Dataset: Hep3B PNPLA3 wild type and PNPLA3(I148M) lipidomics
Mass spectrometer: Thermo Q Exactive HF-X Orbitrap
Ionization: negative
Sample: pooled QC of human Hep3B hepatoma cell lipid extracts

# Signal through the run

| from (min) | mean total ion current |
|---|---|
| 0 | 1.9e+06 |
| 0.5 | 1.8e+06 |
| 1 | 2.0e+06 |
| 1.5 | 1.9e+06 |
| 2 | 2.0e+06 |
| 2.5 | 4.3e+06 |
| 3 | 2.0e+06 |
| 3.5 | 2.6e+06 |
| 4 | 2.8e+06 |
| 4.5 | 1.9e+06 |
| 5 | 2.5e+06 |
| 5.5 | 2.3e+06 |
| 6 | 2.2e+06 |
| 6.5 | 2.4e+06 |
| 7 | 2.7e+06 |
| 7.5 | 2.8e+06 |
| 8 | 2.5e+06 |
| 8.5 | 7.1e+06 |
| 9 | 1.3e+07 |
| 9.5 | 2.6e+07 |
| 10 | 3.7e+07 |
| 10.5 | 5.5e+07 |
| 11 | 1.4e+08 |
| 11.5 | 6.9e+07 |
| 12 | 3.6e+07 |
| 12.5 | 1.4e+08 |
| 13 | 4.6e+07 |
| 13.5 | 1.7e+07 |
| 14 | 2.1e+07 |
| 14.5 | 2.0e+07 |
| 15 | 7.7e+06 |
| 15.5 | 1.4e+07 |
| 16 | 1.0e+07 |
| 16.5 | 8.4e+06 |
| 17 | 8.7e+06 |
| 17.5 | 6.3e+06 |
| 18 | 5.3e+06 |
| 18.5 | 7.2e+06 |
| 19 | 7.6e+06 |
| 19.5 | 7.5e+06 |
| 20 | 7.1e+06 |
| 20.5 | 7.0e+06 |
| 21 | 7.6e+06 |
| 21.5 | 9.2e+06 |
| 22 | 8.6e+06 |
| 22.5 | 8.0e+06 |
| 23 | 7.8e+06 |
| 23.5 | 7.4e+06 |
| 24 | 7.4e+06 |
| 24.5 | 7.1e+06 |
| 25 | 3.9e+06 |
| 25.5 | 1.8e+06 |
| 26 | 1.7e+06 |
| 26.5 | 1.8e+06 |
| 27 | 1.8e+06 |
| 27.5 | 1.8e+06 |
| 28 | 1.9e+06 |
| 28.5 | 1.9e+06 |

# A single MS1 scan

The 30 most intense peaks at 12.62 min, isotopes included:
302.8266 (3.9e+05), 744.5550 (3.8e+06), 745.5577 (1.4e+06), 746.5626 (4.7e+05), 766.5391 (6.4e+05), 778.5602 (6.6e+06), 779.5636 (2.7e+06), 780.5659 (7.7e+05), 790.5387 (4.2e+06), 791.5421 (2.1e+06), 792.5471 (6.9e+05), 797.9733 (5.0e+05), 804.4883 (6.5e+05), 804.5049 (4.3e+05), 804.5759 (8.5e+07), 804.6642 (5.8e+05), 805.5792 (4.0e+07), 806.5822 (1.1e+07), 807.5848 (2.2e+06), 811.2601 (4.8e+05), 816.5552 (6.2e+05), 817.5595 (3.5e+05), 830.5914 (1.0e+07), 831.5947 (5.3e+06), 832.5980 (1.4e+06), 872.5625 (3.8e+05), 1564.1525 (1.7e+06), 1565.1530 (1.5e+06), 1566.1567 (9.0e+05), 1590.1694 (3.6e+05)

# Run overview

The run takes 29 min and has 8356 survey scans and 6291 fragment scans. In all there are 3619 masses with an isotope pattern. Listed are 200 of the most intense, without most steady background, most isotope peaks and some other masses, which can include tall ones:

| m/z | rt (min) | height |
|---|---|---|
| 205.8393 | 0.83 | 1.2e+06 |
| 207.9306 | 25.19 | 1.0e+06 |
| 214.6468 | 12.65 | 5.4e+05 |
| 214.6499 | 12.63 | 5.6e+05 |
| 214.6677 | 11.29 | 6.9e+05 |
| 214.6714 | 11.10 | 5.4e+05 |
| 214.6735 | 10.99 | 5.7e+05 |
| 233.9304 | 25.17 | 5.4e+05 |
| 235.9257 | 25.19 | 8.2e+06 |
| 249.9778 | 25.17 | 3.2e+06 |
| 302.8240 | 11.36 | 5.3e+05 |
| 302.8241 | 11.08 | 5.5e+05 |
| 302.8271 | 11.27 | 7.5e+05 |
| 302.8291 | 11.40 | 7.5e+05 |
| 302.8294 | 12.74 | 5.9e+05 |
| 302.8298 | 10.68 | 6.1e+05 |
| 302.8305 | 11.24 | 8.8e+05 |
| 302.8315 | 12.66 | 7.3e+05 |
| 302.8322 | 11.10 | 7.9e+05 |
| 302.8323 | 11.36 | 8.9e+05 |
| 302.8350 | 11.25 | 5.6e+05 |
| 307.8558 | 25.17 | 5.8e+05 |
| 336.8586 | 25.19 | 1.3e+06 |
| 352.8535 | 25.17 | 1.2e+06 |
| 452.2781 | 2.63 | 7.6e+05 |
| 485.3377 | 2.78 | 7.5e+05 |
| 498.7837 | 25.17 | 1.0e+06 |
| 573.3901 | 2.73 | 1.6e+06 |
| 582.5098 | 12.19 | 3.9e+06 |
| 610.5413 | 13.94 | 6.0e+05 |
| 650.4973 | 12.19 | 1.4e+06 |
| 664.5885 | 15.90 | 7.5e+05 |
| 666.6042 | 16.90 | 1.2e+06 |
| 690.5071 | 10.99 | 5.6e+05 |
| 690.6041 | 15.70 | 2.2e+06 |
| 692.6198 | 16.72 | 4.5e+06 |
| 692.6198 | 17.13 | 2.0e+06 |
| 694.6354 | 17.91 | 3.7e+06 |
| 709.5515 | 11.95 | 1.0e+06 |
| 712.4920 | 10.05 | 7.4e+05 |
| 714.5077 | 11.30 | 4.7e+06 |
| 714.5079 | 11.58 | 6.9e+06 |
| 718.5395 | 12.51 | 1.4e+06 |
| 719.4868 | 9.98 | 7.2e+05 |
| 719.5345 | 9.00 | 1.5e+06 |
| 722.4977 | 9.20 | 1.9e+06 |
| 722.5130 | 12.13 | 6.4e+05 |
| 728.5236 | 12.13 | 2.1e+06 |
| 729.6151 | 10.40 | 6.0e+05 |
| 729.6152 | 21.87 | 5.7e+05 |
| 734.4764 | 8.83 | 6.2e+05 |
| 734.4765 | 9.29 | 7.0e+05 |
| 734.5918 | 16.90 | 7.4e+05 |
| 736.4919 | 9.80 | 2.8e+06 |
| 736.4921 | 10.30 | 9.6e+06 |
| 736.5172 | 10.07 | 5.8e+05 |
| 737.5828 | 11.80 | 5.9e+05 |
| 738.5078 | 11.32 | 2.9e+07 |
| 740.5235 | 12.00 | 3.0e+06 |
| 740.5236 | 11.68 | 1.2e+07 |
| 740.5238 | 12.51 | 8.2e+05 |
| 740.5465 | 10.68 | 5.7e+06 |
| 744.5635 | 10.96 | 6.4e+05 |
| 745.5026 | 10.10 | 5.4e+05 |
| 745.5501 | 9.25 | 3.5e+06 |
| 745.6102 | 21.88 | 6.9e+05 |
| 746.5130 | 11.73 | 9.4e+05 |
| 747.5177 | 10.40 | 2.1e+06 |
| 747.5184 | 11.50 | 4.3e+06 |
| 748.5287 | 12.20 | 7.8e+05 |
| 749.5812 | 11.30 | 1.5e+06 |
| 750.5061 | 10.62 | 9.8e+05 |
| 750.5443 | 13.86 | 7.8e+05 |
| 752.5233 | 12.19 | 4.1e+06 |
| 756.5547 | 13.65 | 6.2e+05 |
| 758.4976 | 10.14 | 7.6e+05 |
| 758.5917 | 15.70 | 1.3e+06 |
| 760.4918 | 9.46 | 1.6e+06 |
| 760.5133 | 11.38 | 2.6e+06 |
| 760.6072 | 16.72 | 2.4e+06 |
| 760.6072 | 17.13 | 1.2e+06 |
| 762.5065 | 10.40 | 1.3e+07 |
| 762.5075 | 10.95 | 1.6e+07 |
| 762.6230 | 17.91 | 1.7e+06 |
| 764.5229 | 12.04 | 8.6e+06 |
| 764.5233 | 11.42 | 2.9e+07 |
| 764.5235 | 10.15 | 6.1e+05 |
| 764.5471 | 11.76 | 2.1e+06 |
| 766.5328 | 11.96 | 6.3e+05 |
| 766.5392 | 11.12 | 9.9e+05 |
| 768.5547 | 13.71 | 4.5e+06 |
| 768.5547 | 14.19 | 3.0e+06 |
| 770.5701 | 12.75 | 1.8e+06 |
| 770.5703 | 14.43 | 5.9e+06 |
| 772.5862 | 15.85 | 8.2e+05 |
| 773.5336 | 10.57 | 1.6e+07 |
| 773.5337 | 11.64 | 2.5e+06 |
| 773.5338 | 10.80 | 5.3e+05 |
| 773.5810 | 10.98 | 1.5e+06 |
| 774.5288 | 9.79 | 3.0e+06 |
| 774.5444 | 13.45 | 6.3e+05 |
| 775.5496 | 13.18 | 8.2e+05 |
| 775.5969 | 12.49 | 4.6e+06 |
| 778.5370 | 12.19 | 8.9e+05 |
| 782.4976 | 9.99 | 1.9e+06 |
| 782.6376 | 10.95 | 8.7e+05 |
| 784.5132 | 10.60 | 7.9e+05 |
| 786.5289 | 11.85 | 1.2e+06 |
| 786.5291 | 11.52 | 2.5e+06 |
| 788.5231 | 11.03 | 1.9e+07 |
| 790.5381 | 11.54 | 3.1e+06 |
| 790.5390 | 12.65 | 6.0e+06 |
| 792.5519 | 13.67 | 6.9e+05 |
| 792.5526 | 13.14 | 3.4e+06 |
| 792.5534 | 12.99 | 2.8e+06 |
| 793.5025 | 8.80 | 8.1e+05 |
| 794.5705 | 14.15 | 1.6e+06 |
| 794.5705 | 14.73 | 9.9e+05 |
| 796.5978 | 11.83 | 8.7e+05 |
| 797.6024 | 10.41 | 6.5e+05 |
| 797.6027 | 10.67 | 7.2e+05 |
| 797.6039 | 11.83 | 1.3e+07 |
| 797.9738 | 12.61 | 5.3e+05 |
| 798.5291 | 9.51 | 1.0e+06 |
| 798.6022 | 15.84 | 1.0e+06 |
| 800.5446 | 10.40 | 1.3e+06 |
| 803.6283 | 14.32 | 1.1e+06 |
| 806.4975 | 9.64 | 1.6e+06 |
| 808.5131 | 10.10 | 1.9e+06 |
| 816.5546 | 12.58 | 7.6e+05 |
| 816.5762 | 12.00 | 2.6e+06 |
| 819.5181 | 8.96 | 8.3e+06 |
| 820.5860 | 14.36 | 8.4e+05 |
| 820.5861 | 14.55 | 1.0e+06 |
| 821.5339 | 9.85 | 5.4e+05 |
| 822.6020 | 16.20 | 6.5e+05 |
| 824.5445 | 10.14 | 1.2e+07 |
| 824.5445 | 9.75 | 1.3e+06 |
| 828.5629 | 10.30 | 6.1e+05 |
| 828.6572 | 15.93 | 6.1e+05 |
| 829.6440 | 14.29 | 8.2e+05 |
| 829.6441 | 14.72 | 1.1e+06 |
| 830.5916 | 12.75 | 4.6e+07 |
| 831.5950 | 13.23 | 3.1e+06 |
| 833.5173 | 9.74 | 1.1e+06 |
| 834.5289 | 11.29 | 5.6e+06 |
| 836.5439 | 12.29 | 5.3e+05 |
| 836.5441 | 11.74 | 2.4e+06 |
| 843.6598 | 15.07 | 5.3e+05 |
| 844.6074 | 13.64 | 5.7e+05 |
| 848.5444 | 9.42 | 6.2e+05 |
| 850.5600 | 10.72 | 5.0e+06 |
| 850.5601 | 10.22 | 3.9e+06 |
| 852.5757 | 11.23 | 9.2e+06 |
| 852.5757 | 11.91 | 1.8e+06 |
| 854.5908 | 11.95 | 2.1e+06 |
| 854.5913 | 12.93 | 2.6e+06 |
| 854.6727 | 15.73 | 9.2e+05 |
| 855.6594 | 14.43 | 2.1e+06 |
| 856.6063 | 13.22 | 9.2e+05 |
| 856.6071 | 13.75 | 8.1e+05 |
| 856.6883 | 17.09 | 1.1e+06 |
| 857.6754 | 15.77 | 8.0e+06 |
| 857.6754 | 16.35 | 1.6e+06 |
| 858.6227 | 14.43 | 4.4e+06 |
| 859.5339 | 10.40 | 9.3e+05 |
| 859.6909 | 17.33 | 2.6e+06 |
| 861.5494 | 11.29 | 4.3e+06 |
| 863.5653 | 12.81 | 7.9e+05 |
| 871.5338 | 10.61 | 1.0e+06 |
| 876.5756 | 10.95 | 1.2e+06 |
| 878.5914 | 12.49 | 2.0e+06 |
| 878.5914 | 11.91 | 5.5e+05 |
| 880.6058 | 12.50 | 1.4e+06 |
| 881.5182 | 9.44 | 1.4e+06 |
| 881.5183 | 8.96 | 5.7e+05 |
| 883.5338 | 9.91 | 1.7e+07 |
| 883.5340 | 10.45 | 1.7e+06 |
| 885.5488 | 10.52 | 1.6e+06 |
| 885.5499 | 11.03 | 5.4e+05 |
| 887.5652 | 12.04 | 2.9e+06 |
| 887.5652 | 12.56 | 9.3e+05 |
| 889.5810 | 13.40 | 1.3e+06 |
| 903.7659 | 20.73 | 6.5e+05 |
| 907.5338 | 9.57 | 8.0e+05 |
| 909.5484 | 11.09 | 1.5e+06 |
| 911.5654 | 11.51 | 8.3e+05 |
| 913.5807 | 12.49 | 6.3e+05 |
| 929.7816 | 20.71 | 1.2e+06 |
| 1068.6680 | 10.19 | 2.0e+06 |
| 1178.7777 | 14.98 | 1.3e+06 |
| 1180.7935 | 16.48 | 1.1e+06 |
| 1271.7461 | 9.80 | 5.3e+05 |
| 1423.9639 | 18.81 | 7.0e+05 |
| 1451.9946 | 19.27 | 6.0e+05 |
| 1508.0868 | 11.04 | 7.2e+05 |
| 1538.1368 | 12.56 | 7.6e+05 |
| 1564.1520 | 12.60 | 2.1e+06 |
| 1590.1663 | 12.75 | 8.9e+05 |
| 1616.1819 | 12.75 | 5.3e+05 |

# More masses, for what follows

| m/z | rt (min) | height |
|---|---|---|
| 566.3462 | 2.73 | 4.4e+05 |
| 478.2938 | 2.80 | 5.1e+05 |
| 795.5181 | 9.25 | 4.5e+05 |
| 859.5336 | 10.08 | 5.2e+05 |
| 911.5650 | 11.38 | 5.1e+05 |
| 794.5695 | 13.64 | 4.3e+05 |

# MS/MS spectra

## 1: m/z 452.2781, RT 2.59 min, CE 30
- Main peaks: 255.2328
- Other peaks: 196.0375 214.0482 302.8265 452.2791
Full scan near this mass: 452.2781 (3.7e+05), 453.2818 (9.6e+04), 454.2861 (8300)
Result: [M-H]- of LPE 16:0, C21H44NO7P (rule-based lipid annotation).
Assigned peaks:
452.2791 C21H43NO7P- precursor
255.2328 C16H31O2- loss of C5H12NO5P
196.0375 C5H11NO5P-

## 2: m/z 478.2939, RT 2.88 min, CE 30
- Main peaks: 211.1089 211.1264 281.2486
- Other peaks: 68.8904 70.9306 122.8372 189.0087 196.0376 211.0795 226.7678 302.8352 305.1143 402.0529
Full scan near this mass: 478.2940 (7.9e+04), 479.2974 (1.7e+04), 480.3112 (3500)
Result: LPE 18:1, C23H46NO7P, [M-H]-; lysophosphatidylethanolamine by its class-specific fragments.
Assigned peaks:
281.2486 C18H33O2- loss of C5H12NO5P
196.0376 C5H11NO5P-

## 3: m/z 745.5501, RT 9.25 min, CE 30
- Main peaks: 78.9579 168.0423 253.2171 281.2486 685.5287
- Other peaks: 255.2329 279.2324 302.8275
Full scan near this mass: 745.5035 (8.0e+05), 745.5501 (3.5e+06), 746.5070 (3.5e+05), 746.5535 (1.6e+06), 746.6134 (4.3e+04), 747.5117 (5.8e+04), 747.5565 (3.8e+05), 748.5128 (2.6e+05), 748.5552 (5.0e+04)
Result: Fragments are those of a sphingomyelin. Mass fits SM 34:2;O2, C39H77N2O6P, as [M+HCOO]-. Only the total of carbons and double bonds is known.
Assigned peaks:
685.5287 C38H74N2O6P- loss of C2H4O2
281.2486 C18H33O2-
253.2171 C16H29O2-
168.0423 C4H11NO4P-

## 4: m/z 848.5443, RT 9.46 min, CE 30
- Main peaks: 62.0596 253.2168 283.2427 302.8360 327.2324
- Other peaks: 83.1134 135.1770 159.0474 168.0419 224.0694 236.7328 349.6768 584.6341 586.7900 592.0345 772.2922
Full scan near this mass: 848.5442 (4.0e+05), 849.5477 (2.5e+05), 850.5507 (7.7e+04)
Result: Likely the lipid PC 38:7 (C46H78NO8P, [M+HCOO]-). Estimated probability 0.81.
Assigned peaks:
327.2324 C22H31O2-
283.2427 C21H31-
253.2168 C16H29O2-
224.0694 C7H15NO5P-
168.0419 C8H8O4-•

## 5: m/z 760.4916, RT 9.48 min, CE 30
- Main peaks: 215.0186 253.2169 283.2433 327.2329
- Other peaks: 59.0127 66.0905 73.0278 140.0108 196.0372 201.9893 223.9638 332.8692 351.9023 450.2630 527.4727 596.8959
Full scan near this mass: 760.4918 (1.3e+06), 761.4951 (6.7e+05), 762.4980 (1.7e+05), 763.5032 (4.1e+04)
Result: [M-H]- of PE 16:1_22:6, C43H72NO8P (rule-based lipid annotation). Double-bond positions are not determined.
Assigned peaks:
450.2630 C21H41NO7P-
327.2329 C22H31O2-
283.2433 C21H31-
253.2169 C16H29O2-
196.0372 C5H11NO5P-
140.0108 C2H7NO4P-

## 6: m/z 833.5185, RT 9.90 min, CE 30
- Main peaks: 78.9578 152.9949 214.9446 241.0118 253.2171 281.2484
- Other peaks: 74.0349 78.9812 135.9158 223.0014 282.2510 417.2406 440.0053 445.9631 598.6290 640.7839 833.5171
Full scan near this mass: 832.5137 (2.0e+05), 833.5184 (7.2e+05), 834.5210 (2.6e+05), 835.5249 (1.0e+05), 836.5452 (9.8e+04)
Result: phosphatidylinositol; PI 16:1_18:1; C43H79O13P; [M-H]-. Chain lengths come from the fragments; sn-positions and double-bond positions are open.
Assigned peaks:
833.5171 C43H78O13P- precursor
417.2406 C21H38O6P-
281.2484 C18H33O2-
253.2171 C16H29O2-
241.0118 C6H10O8P-
223.0014 C6H8O7P-
152.9949 C3H6O5P-

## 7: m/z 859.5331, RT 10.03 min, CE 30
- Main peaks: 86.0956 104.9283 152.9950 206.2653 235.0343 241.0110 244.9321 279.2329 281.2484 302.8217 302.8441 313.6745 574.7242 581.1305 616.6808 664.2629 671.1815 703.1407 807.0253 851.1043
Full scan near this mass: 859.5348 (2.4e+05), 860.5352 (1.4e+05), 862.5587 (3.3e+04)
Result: Level 3: PI 18:1_18:2 | C45H81O13P | [M-H]-. Double-bond positions are not determined.
Assigned peaks:
281.2484 C18H33O2-
279.2329 C18H31O2-
241.0110 C6H10O8P-
152.9950 C3H6O5P-

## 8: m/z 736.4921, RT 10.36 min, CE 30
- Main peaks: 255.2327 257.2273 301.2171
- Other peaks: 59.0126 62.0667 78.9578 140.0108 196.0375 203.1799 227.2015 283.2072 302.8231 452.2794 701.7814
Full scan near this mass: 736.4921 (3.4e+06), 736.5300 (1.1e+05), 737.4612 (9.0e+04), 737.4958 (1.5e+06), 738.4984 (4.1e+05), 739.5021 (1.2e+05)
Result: PE 16:0_20:5, C41H72NO8P, [M-H]-; phosphatidylethanolamine by its class-specific fragments.
Assigned peaks:
301.2171 C20H29O2-
257.2273 C19H29-
255.2327 C16H31O2-
203.1799 C15H23-
196.0375 C5H11NO5P-
140.0108 C2H7NO4P-

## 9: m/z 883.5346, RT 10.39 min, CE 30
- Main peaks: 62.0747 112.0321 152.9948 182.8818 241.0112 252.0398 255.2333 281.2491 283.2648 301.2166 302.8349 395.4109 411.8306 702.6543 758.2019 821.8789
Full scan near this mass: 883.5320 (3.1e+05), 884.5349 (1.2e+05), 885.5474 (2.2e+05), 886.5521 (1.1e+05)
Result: Level 3: PI 18:0_20:5 | C47H81O13P | [M-H]-.
Assigned peaks:
301.2166 C20H29O2-
283.2648 C18H35O2-
281.2491 C18H33O2-
255.2333 C16H31O2-
241.0112 C6H10O8P-
152.9948 C3H6O5P-

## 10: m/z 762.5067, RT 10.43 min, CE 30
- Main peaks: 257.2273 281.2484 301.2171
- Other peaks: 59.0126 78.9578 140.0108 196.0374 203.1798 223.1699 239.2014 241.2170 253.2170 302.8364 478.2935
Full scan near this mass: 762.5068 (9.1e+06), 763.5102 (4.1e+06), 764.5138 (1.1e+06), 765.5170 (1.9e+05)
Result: The fragments point to phosphatidylethanolamine: PE 18:1_20:5, C43H74NO8P, [M-H]-.
Assigned peaks:
478.2935 C23H45NO7P-
301.2171 C20H29O2-
281.2484 C18H33O2-
257.2273 C19H29-
253.2170 C16H29O2-
241.2170 C15H29O2-
203.1798 C15H23-
196.0374 C5H11NO5P-
140.0108 C2H7NO4P-

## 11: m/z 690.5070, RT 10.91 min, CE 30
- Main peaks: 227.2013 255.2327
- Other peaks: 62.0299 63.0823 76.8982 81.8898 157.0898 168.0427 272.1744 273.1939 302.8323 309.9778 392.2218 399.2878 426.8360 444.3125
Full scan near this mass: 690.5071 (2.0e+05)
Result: A weak lead: PE 32:0, C37H74NO8P, [M-H]-. Estimated probability 0.55.
Assigned peaks:
255.2327 C16H31O2-
227.2013 C14H27O2-
168.0427 C4H11NO4P-

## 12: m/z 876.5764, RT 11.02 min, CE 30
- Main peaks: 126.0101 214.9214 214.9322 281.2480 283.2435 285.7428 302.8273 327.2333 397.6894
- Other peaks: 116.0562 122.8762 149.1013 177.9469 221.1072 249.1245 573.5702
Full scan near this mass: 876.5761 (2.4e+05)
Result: Likely the lipid PC 40:7 (C48H82NO8P, [M+HCOO]-).

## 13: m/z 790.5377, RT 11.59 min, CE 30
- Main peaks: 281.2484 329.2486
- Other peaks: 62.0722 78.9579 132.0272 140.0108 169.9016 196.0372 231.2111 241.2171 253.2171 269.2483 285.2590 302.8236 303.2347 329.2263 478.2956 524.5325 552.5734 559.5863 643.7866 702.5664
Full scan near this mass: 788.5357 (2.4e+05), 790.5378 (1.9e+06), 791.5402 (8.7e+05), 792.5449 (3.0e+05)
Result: Likely the lipid PE 38:3 (C43H80NO8P, [M+Na-2H]-). Another ion of the same compound would help confirm this. Estimated probability 0.83.
Assigned peaks:
329.2486 C22H33O2-
329.2263 C25H29-
285.2590 C21H33-
281.2484 C18H33O2-
269.2483 C17H33O2-
253.2171 C16H29O2-

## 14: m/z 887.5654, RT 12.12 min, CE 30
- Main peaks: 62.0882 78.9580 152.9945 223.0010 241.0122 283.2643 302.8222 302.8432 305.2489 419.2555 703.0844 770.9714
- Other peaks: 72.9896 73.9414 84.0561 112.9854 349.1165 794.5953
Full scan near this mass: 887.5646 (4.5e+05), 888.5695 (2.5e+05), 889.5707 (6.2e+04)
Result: [M-H]- of PI 18:0_20:3, C47H85O13P (rule-based lipid annotation).
Assigned peaks:
419.2555 C21H40O6P-
305.2489 C20H33O2-
283.2643 C18H35O2-
241.0122 C6H10O8P-
223.0010 C6H8O7P-
78.9580 O3P-

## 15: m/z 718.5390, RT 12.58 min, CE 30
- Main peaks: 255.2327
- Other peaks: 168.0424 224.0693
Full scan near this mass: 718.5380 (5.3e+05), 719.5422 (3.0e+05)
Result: Likely the lipid PE 34:0 (C39H78NO8P, [M-H]-). Estimated probability 0.89.
Assigned peaks:
255.2327 C16H31O2-

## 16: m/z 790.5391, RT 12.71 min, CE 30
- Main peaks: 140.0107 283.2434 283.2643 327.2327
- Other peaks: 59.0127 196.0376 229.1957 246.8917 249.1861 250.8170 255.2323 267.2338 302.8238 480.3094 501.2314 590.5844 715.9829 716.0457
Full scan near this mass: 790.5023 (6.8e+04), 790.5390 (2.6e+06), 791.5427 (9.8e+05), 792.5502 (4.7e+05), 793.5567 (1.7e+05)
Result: The fragments point to phosphatidylethanolamine: PE 18:0_22:6, C45H78NO8P, [M-H]-. Chain lengths come from the fragments; sn-positions and double-bond positions are open.
Assigned peaks:
480.3094 C23H47NO7P-
327.2327 C22H31O2-
283.2643 C18H35O2-
283.2434 C21H31-
229.1957 C17H25-
196.0376 C5H11NO5P-
140.0107 C2H7NO4P-

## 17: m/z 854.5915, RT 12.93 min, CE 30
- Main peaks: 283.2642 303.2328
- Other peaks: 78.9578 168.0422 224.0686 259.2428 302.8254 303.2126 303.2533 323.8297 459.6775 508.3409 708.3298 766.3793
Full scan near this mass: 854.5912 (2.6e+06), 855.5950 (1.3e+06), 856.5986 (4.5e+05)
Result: [M+HCOO]- of PC 38:4, C46H84NO8P. Estimated probability 0.95.
Assigned peaks:
303.2328 C20H31O2-
283.2642 C18H35O2-
259.2428 C19H31-

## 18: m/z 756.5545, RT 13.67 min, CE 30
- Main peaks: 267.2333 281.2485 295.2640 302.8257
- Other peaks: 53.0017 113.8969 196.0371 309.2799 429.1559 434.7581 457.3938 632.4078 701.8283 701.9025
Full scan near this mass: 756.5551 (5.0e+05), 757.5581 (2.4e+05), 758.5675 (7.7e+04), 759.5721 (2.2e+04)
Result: Fragments are those of a phosphatidylethanolamine. Mass fits PE 18:1_19:1, C42H80NO8P, as [M-H]-.
Assigned peaks:
309.2799 C20H37O2-
295.2640 C19H35O2-
281.2485 C18H33O2-
267.2333 C17H31O2-
196.0371 C5H11NO5P-

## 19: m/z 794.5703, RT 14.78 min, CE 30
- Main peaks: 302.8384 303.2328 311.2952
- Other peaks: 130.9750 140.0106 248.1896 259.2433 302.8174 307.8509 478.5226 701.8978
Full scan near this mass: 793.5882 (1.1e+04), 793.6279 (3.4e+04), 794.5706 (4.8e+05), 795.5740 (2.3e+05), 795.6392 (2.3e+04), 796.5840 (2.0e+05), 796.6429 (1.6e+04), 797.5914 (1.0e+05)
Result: [M-H]- of PE 20:0_20:4, C45H82NO8P (rule-based lipid annotation).
Assigned peaks:
311.2952 C20H39O2-
303.2328 C20H31O2-
259.2433 C19H31-

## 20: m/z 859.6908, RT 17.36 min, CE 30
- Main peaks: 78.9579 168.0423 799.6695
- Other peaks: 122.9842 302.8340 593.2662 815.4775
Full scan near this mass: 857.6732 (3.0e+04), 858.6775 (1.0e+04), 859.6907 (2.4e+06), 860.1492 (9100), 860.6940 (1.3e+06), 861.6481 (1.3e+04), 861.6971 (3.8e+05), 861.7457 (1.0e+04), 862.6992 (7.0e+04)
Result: sphingomyelin; SM 42:1;O2; C47H95N2O6P; [M+HCOO]-.
Assigned peaks:
799.6695 C46H92N2O6P- loss of C2H4O2
168.0423 C4H11NO4P-

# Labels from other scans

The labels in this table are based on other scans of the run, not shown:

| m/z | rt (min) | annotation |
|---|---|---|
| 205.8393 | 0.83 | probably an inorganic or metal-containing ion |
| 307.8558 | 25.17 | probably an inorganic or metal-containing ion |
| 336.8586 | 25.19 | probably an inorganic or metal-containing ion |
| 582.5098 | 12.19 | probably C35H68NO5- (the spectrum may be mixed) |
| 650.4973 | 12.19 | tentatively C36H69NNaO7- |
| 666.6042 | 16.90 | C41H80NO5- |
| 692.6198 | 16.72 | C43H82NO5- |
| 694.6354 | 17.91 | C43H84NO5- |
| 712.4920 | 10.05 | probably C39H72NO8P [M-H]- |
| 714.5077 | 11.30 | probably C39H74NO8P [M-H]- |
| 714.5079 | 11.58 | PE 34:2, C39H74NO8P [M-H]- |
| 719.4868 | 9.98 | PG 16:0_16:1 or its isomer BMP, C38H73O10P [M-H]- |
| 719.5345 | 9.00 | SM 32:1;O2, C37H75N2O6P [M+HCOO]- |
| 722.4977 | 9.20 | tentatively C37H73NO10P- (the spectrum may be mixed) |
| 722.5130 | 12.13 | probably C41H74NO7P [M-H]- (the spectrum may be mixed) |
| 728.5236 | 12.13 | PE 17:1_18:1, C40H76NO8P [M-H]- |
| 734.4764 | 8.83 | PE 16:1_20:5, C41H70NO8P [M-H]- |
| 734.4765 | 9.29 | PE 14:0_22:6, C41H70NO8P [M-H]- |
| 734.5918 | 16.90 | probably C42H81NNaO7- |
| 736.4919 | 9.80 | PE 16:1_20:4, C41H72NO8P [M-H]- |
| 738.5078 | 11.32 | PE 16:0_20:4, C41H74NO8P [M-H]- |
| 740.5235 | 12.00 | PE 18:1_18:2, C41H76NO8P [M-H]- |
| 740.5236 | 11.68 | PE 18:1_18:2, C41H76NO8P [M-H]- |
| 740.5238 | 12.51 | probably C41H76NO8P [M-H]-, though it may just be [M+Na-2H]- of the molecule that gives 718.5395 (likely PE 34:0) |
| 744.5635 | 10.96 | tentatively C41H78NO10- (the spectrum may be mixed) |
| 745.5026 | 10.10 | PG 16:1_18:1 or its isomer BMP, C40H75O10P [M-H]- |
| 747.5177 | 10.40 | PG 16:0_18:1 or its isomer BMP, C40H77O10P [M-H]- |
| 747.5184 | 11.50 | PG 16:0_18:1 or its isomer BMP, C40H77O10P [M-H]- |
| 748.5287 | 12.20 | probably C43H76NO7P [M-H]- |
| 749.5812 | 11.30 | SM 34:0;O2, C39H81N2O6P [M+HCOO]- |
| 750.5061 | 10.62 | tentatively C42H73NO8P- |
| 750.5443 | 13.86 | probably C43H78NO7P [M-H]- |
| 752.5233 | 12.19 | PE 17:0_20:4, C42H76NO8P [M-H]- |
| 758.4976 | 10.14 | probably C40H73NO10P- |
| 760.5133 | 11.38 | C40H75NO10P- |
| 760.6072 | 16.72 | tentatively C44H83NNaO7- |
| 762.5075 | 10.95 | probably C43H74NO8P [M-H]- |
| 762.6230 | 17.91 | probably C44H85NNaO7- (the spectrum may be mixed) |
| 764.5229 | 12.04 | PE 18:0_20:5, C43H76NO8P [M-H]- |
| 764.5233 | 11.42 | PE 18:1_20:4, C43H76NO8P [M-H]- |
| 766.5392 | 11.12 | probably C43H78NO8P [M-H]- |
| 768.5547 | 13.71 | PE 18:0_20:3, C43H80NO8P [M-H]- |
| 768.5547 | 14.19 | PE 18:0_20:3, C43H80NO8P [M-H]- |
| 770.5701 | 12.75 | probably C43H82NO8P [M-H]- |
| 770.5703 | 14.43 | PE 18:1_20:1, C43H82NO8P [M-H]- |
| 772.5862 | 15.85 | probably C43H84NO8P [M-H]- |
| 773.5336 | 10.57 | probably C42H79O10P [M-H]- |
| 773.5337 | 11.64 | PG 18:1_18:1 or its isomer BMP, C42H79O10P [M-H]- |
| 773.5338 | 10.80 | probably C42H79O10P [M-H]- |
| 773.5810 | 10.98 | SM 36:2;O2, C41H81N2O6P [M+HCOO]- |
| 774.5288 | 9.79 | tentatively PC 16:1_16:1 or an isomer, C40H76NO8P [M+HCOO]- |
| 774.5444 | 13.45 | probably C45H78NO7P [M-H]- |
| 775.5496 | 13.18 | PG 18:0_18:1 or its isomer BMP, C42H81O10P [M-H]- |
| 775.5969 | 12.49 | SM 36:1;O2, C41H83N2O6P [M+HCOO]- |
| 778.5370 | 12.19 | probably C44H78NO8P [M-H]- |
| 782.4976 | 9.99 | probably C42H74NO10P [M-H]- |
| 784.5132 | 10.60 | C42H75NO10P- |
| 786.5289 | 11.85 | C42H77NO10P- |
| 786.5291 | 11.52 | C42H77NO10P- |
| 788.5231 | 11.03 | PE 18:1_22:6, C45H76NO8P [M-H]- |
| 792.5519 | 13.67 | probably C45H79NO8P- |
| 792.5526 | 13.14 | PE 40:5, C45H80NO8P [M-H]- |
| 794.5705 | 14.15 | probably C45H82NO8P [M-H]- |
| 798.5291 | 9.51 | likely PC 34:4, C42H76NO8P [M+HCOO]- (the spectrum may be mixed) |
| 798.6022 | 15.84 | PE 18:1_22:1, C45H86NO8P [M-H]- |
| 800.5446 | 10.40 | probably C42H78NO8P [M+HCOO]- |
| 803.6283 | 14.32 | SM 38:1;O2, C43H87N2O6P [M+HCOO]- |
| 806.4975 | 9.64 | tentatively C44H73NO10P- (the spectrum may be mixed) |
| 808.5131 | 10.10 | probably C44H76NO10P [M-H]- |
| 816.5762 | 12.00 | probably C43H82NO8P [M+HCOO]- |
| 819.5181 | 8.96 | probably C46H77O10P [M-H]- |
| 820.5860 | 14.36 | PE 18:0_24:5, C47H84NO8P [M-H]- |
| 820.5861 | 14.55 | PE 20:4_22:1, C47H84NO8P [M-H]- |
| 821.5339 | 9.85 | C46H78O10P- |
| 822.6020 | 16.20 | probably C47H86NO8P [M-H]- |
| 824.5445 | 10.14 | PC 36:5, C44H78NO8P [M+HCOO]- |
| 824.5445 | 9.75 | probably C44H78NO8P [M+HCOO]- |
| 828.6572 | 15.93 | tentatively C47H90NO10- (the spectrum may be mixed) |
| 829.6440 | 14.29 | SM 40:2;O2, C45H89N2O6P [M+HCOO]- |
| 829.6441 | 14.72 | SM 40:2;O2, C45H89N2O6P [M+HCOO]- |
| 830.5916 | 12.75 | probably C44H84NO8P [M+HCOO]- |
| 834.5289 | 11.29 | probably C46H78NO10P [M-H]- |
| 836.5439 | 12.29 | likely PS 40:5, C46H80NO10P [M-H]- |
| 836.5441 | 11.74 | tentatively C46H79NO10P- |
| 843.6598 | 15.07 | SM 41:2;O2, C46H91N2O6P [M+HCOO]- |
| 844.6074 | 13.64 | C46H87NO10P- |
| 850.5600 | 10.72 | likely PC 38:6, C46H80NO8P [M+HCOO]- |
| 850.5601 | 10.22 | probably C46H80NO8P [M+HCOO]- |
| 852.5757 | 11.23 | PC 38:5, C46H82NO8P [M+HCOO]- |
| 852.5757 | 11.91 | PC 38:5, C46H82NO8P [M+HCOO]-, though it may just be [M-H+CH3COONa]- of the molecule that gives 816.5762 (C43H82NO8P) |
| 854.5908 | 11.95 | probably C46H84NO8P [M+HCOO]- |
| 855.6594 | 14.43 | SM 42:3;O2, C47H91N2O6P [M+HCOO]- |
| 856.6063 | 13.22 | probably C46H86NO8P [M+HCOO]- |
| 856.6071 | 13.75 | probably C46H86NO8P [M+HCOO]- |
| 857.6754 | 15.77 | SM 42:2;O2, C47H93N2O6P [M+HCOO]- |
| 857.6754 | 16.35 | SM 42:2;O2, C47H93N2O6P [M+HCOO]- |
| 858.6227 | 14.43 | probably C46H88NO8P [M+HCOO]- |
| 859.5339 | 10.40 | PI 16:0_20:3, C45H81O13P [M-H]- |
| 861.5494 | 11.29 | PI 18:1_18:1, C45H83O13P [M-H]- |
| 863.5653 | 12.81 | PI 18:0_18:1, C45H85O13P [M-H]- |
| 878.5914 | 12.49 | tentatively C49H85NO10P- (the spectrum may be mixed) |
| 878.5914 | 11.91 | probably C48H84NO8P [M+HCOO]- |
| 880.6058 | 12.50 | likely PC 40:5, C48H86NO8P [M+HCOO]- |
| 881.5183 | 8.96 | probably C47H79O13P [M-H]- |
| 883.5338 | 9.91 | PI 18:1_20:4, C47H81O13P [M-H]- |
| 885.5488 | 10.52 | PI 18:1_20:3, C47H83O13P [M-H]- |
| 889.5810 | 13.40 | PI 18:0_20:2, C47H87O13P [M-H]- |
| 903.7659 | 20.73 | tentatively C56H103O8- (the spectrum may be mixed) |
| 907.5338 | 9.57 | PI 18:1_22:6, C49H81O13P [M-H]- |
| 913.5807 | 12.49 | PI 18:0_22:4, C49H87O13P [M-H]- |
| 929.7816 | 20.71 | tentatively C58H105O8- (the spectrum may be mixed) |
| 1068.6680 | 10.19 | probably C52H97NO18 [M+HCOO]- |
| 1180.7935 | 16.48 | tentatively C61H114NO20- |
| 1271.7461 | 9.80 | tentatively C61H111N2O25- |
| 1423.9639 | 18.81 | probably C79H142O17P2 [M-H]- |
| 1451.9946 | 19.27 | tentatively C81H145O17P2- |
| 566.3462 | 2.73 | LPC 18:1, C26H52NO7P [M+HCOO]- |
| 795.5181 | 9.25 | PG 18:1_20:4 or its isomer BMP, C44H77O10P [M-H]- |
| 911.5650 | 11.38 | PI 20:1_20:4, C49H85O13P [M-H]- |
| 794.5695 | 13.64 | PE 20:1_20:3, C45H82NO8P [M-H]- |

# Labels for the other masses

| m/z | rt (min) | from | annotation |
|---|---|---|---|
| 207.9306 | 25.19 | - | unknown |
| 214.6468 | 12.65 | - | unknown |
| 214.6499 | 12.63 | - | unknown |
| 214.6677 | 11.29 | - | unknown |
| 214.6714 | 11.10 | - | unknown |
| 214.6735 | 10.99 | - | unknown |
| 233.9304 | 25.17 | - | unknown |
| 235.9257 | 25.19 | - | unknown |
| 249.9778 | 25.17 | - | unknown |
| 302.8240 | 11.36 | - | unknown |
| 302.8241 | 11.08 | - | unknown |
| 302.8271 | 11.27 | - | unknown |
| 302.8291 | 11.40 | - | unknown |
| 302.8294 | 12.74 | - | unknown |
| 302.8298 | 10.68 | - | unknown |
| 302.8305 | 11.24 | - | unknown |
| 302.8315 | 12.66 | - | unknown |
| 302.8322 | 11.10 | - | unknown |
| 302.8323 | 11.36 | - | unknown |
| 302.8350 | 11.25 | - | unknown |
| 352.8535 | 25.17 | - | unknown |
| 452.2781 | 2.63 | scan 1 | LPE 16:0, C21H44NO7P [M-H]- |
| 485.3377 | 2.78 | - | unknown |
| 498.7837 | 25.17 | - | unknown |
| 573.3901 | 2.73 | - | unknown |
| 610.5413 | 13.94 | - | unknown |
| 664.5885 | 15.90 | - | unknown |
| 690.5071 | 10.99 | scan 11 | tentatively PE 32:0, C37H74NO8P [M-H]- |
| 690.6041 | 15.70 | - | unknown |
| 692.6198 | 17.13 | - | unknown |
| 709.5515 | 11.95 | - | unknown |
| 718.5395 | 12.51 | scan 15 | likely PE 34:0, C39H78NO8P [M-H]- |
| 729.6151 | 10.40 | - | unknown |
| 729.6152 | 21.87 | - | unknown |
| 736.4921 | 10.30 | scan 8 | PE 16:0_20:5, C41H72NO8P [M-H]- |
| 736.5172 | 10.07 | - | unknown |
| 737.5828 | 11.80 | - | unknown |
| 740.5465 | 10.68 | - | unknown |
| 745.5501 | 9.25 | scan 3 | SM 34:2;O2, C39H77N2O6P [M+HCOO]- |
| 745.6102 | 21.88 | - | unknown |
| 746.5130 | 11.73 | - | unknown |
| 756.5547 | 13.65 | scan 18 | PE 18:1_19:1, C42H80NO8P [M-H]- |
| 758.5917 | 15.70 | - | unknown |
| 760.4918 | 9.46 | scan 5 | PE 16:1_22:6, C43H72NO8P [M-H]- |
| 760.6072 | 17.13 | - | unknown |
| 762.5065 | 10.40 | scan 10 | PE 18:1_20:5, C43H74NO8P [M-H]- |
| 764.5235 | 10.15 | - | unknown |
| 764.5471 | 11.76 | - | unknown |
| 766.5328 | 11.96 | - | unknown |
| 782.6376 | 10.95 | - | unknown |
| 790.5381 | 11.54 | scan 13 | likely PE 38:3, C43H80NO8P [M+Na-2H]- |
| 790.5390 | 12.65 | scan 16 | PE 18:0_22:6, C45H78NO8P [M-H]- |
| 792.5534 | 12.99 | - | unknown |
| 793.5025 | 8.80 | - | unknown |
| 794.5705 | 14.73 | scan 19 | PE 20:0_20:4, C45H82NO8P [M-H]- |
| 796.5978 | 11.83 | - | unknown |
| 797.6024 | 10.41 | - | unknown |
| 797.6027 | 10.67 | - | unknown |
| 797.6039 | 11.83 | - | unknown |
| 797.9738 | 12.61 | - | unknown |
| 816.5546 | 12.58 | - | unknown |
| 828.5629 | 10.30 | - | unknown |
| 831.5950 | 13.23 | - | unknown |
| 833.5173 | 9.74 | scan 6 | PI 16:1_18:1, C43H79O13P [M-H]- |
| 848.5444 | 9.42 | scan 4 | likely PC 38:7, C46H78NO8P [M+HCOO]- |
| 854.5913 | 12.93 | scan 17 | PC 38:4, C46H84NO8P [M+HCOO]- |
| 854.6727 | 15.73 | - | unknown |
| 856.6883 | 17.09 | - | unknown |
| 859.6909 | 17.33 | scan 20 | SM 42:1;O2, C47H95N2O6P [M+HCOO]- |
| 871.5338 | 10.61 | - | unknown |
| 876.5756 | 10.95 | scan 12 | likely PC 40:7, C48H82NO8P [M+HCOO]- |
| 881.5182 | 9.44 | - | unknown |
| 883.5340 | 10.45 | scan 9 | PI 18:0_20:5, C47H81O13P [M-H]- |
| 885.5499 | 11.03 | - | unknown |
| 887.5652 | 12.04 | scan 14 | PI 18:0_20:3, C47H85O13P [M-H]- |
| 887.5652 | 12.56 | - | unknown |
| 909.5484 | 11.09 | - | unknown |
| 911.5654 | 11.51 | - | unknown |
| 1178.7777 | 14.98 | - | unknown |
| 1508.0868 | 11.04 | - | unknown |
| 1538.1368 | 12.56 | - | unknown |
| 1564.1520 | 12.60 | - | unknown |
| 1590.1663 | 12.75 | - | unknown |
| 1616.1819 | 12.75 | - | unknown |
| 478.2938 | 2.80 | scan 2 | LPE 18:1, C23H46NO7P [M-H]- |
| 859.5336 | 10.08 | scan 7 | PI 18:1_18:2, C45H81O13P [M-H]- |

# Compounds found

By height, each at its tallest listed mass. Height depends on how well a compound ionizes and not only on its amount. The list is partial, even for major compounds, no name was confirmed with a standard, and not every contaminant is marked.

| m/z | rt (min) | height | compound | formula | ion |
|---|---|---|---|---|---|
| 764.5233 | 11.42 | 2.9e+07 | PE 18:1_20:4 | C43H76NO8P | [M-H]- |
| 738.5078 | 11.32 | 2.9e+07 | PE 16:0_20:4 | C41H74NO8P | [M-H]- |
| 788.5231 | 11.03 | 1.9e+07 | PE 18:1_22:6 | C45H76NO8P | [M-H]- |
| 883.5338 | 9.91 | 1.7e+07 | PI 18:1_20:4 | C47H81O13P | [M-H]- |
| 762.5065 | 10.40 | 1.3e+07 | PE 18:1_20:5 | C43H74NO8P | [M-H]- |
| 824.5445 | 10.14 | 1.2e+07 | PC 36:5 | C44H78NO8P | [M+HCOO]- |
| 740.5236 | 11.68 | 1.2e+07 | PE 18:1_18:2 | C41H76NO8P | [M-H]- |
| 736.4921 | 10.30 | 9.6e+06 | PE 16:0_20:5 | C41H72NO8P | [M-H]- |
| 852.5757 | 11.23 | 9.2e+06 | PC 38:5 | C46H82NO8P | [M+HCOO]- |
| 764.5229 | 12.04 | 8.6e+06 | PE 18:0_20:5 | C43H76NO8P | [M-H]- |
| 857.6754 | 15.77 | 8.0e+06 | SM 42:2;O2 | C47H93N2O6P | [M+HCOO]- |
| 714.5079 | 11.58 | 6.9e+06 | PE 34:2 | C39H74NO8P | [M-H]- |
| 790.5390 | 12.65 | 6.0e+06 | PE 18:0_22:6 | C45H78NO8P | [M-H]- |
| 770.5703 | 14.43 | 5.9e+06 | PE 18:1_20:1 | C43H82NO8P | [M-H]- |
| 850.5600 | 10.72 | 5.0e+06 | likely PC 38:6 | C46H80NO8P | [M+HCOO]- |
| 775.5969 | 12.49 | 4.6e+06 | SM 36:1;O2 | C41H83N2O6P | [M+HCOO]- |
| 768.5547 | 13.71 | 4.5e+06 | PE 18:0_20:3 | C43H80NO8P | [M-H]- |
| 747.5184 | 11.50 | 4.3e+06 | PG 16:0_18:1 or its isomer BMP | C40H77O10P | [M-H]- |
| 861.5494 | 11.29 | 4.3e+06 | PI 18:1_18:1 | C45H83O13P | [M-H]- |
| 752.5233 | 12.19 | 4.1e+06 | PE 17:0_20:4 | C42H76NO8P | [M-H]- |
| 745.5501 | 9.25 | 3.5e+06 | SM 34:2;O2 | C39H77N2O6P | [M+HCOO]- |
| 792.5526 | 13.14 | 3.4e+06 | PE 40:5 | C45H80NO8P | [M-H]- |
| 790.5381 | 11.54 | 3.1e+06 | likely PE 38:3 | C43H80NO8P | [M+Na-2H]- |
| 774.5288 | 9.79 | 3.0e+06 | tentatively PC 16:1_16:1 or an isomer | C40H76NO8P | [M+HCOO]- |
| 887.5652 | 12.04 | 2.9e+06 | PI 18:0_20:3 | C47H85O13P | [M-H]- |
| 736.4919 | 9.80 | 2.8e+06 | PE 16:1_20:4 | C41H72NO8P | [M-H]- |
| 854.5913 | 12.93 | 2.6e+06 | PC 38:4 | C46H84NO8P | [M+HCOO]- |
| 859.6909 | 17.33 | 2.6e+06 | SM 42:1;O2 | C47H95N2O6P | [M+HCOO]- |
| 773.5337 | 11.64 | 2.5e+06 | PG 18:1_18:1 or its isomer BMP | C42H79O10P | [M-H]- |
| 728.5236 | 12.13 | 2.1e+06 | PE 17:1_18:1 | C40H76NO8P | [M-H]- |
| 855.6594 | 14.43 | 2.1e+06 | SM 42:3;O2 | C47H91N2O6P | [M+HCOO]- |
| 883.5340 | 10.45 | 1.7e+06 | PI 18:0_20:5 | C47H81O13P | [M-H]- |
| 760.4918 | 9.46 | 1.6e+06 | PE 16:1_22:6 | C43H72NO8P | [M-H]- |
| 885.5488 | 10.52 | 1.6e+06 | PI 18:1_20:3 | C47H83O13P | [M-H]- |
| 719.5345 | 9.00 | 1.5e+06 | SM 32:1;O2 | C37H75N2O6P | [M+HCOO]- |
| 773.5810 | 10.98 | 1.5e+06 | SM 36:2;O2 | C41H81N2O6P | [M+HCOO]- |
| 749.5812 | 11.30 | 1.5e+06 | SM 34:0;O2 | C39H81N2O6P | [M+HCOO]- |
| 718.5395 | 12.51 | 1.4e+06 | likely PE 34:0 | C39H78NO8P | [M-H]- |
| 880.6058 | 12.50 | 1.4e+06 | likely PC 40:5 | C48H86NO8P | [M+HCOO]- |
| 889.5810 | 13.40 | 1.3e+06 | PI 18:0_20:2 | C47H87O13P | [M-H]- |
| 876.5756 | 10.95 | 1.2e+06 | likely PC 40:7 | C48H82NO8P | [M+HCOO]- |
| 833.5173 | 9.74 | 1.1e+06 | PI 16:1_18:1 | C43H79O13P | [M-H]- |
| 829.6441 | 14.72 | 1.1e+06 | SM 40:2;O2 | C45H89N2O6P | [M+HCOO]- |
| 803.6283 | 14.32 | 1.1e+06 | SM 38:1;O2 | C43H87N2O6P | [M+HCOO]- |
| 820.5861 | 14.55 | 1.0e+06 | PE 20:4_22:1 | C47H84NO8P | [M-H]- |
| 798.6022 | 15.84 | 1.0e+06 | PE 18:1_22:1 | C45H86NO8P | [M-H]- |
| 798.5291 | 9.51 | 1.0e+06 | likely PC 34:4 (the spectrum may be mixed) | C42H76NO8P | [M+HCOO]- |
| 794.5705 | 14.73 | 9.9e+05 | PE 20:0_20:4 | C45H82NO8P | [M-H]- |
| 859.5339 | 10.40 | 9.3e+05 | PI 16:0_20:3 | C45H81O13P | [M-H]- |
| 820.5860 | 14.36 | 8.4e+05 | PE 18:0_24:5 | C47H84NO8P | [M-H]- |
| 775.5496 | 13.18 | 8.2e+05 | PG 18:0_18:1 or its isomer BMP | C42H81O10P | [M-H]- |
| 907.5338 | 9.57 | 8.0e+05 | PI 18:1_22:6 | C49H81O13P | [M-H]- |
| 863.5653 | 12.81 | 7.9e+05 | PI 18:0_18:1 | C45H85O13P | [M-H]- |
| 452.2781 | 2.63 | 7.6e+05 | LPE 16:0 | C21H44NO7P | [M-H]- |
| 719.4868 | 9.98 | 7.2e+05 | PG 16:0_16:1 or its isomer BMP | C38H73O10P | [M-H]- |
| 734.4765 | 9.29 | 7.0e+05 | PE 14:0_22:6 | C41H70NO8P | [M-H]- |
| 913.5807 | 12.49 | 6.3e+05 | PI 18:0_22:4 | C49H87O13P | [M-H]- |
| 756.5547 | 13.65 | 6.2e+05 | PE 18:1_19:1 | C42H80NO8P | [M-H]- |
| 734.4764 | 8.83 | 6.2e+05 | PE 16:1_20:5 | C41H70NO8P | [M-H]- |
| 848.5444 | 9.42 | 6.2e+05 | likely PC 38:7 | C46H78NO8P | [M+HCOO]- |
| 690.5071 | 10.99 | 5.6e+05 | tentatively PE 32:0 | C37H74NO8P | [M-H]- |
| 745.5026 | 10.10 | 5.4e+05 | PG 16:1_18:1 or its isomer BMP | C40H75O10P | [M-H]- |
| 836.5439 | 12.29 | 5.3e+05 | likely PS 40:5 | C46H80NO10P | [M-H]- |
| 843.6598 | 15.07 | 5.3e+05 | SM 41:2;O2 | C46H91N2O6P | [M+HCOO]- |
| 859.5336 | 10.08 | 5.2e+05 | PI 18:1_18:2 | C45H81O13P | [M-H]- |
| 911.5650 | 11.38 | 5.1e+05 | PI 20:1_20:4 | C49H85O13P | [M-H]- |
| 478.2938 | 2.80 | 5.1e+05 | LPE 18:1 | C23H46NO7P | [M-H]- |
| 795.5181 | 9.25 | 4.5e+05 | PG 18:1_20:4 or its isomer BMP | C44H77O10P | [M-H]- |
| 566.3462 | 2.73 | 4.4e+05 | LPC 18:1 | C26H52NO7P | [M+HCOO]- |
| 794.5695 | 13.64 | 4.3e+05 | PE 20:1_20:3 | C45H82NO8P | [M-H]- |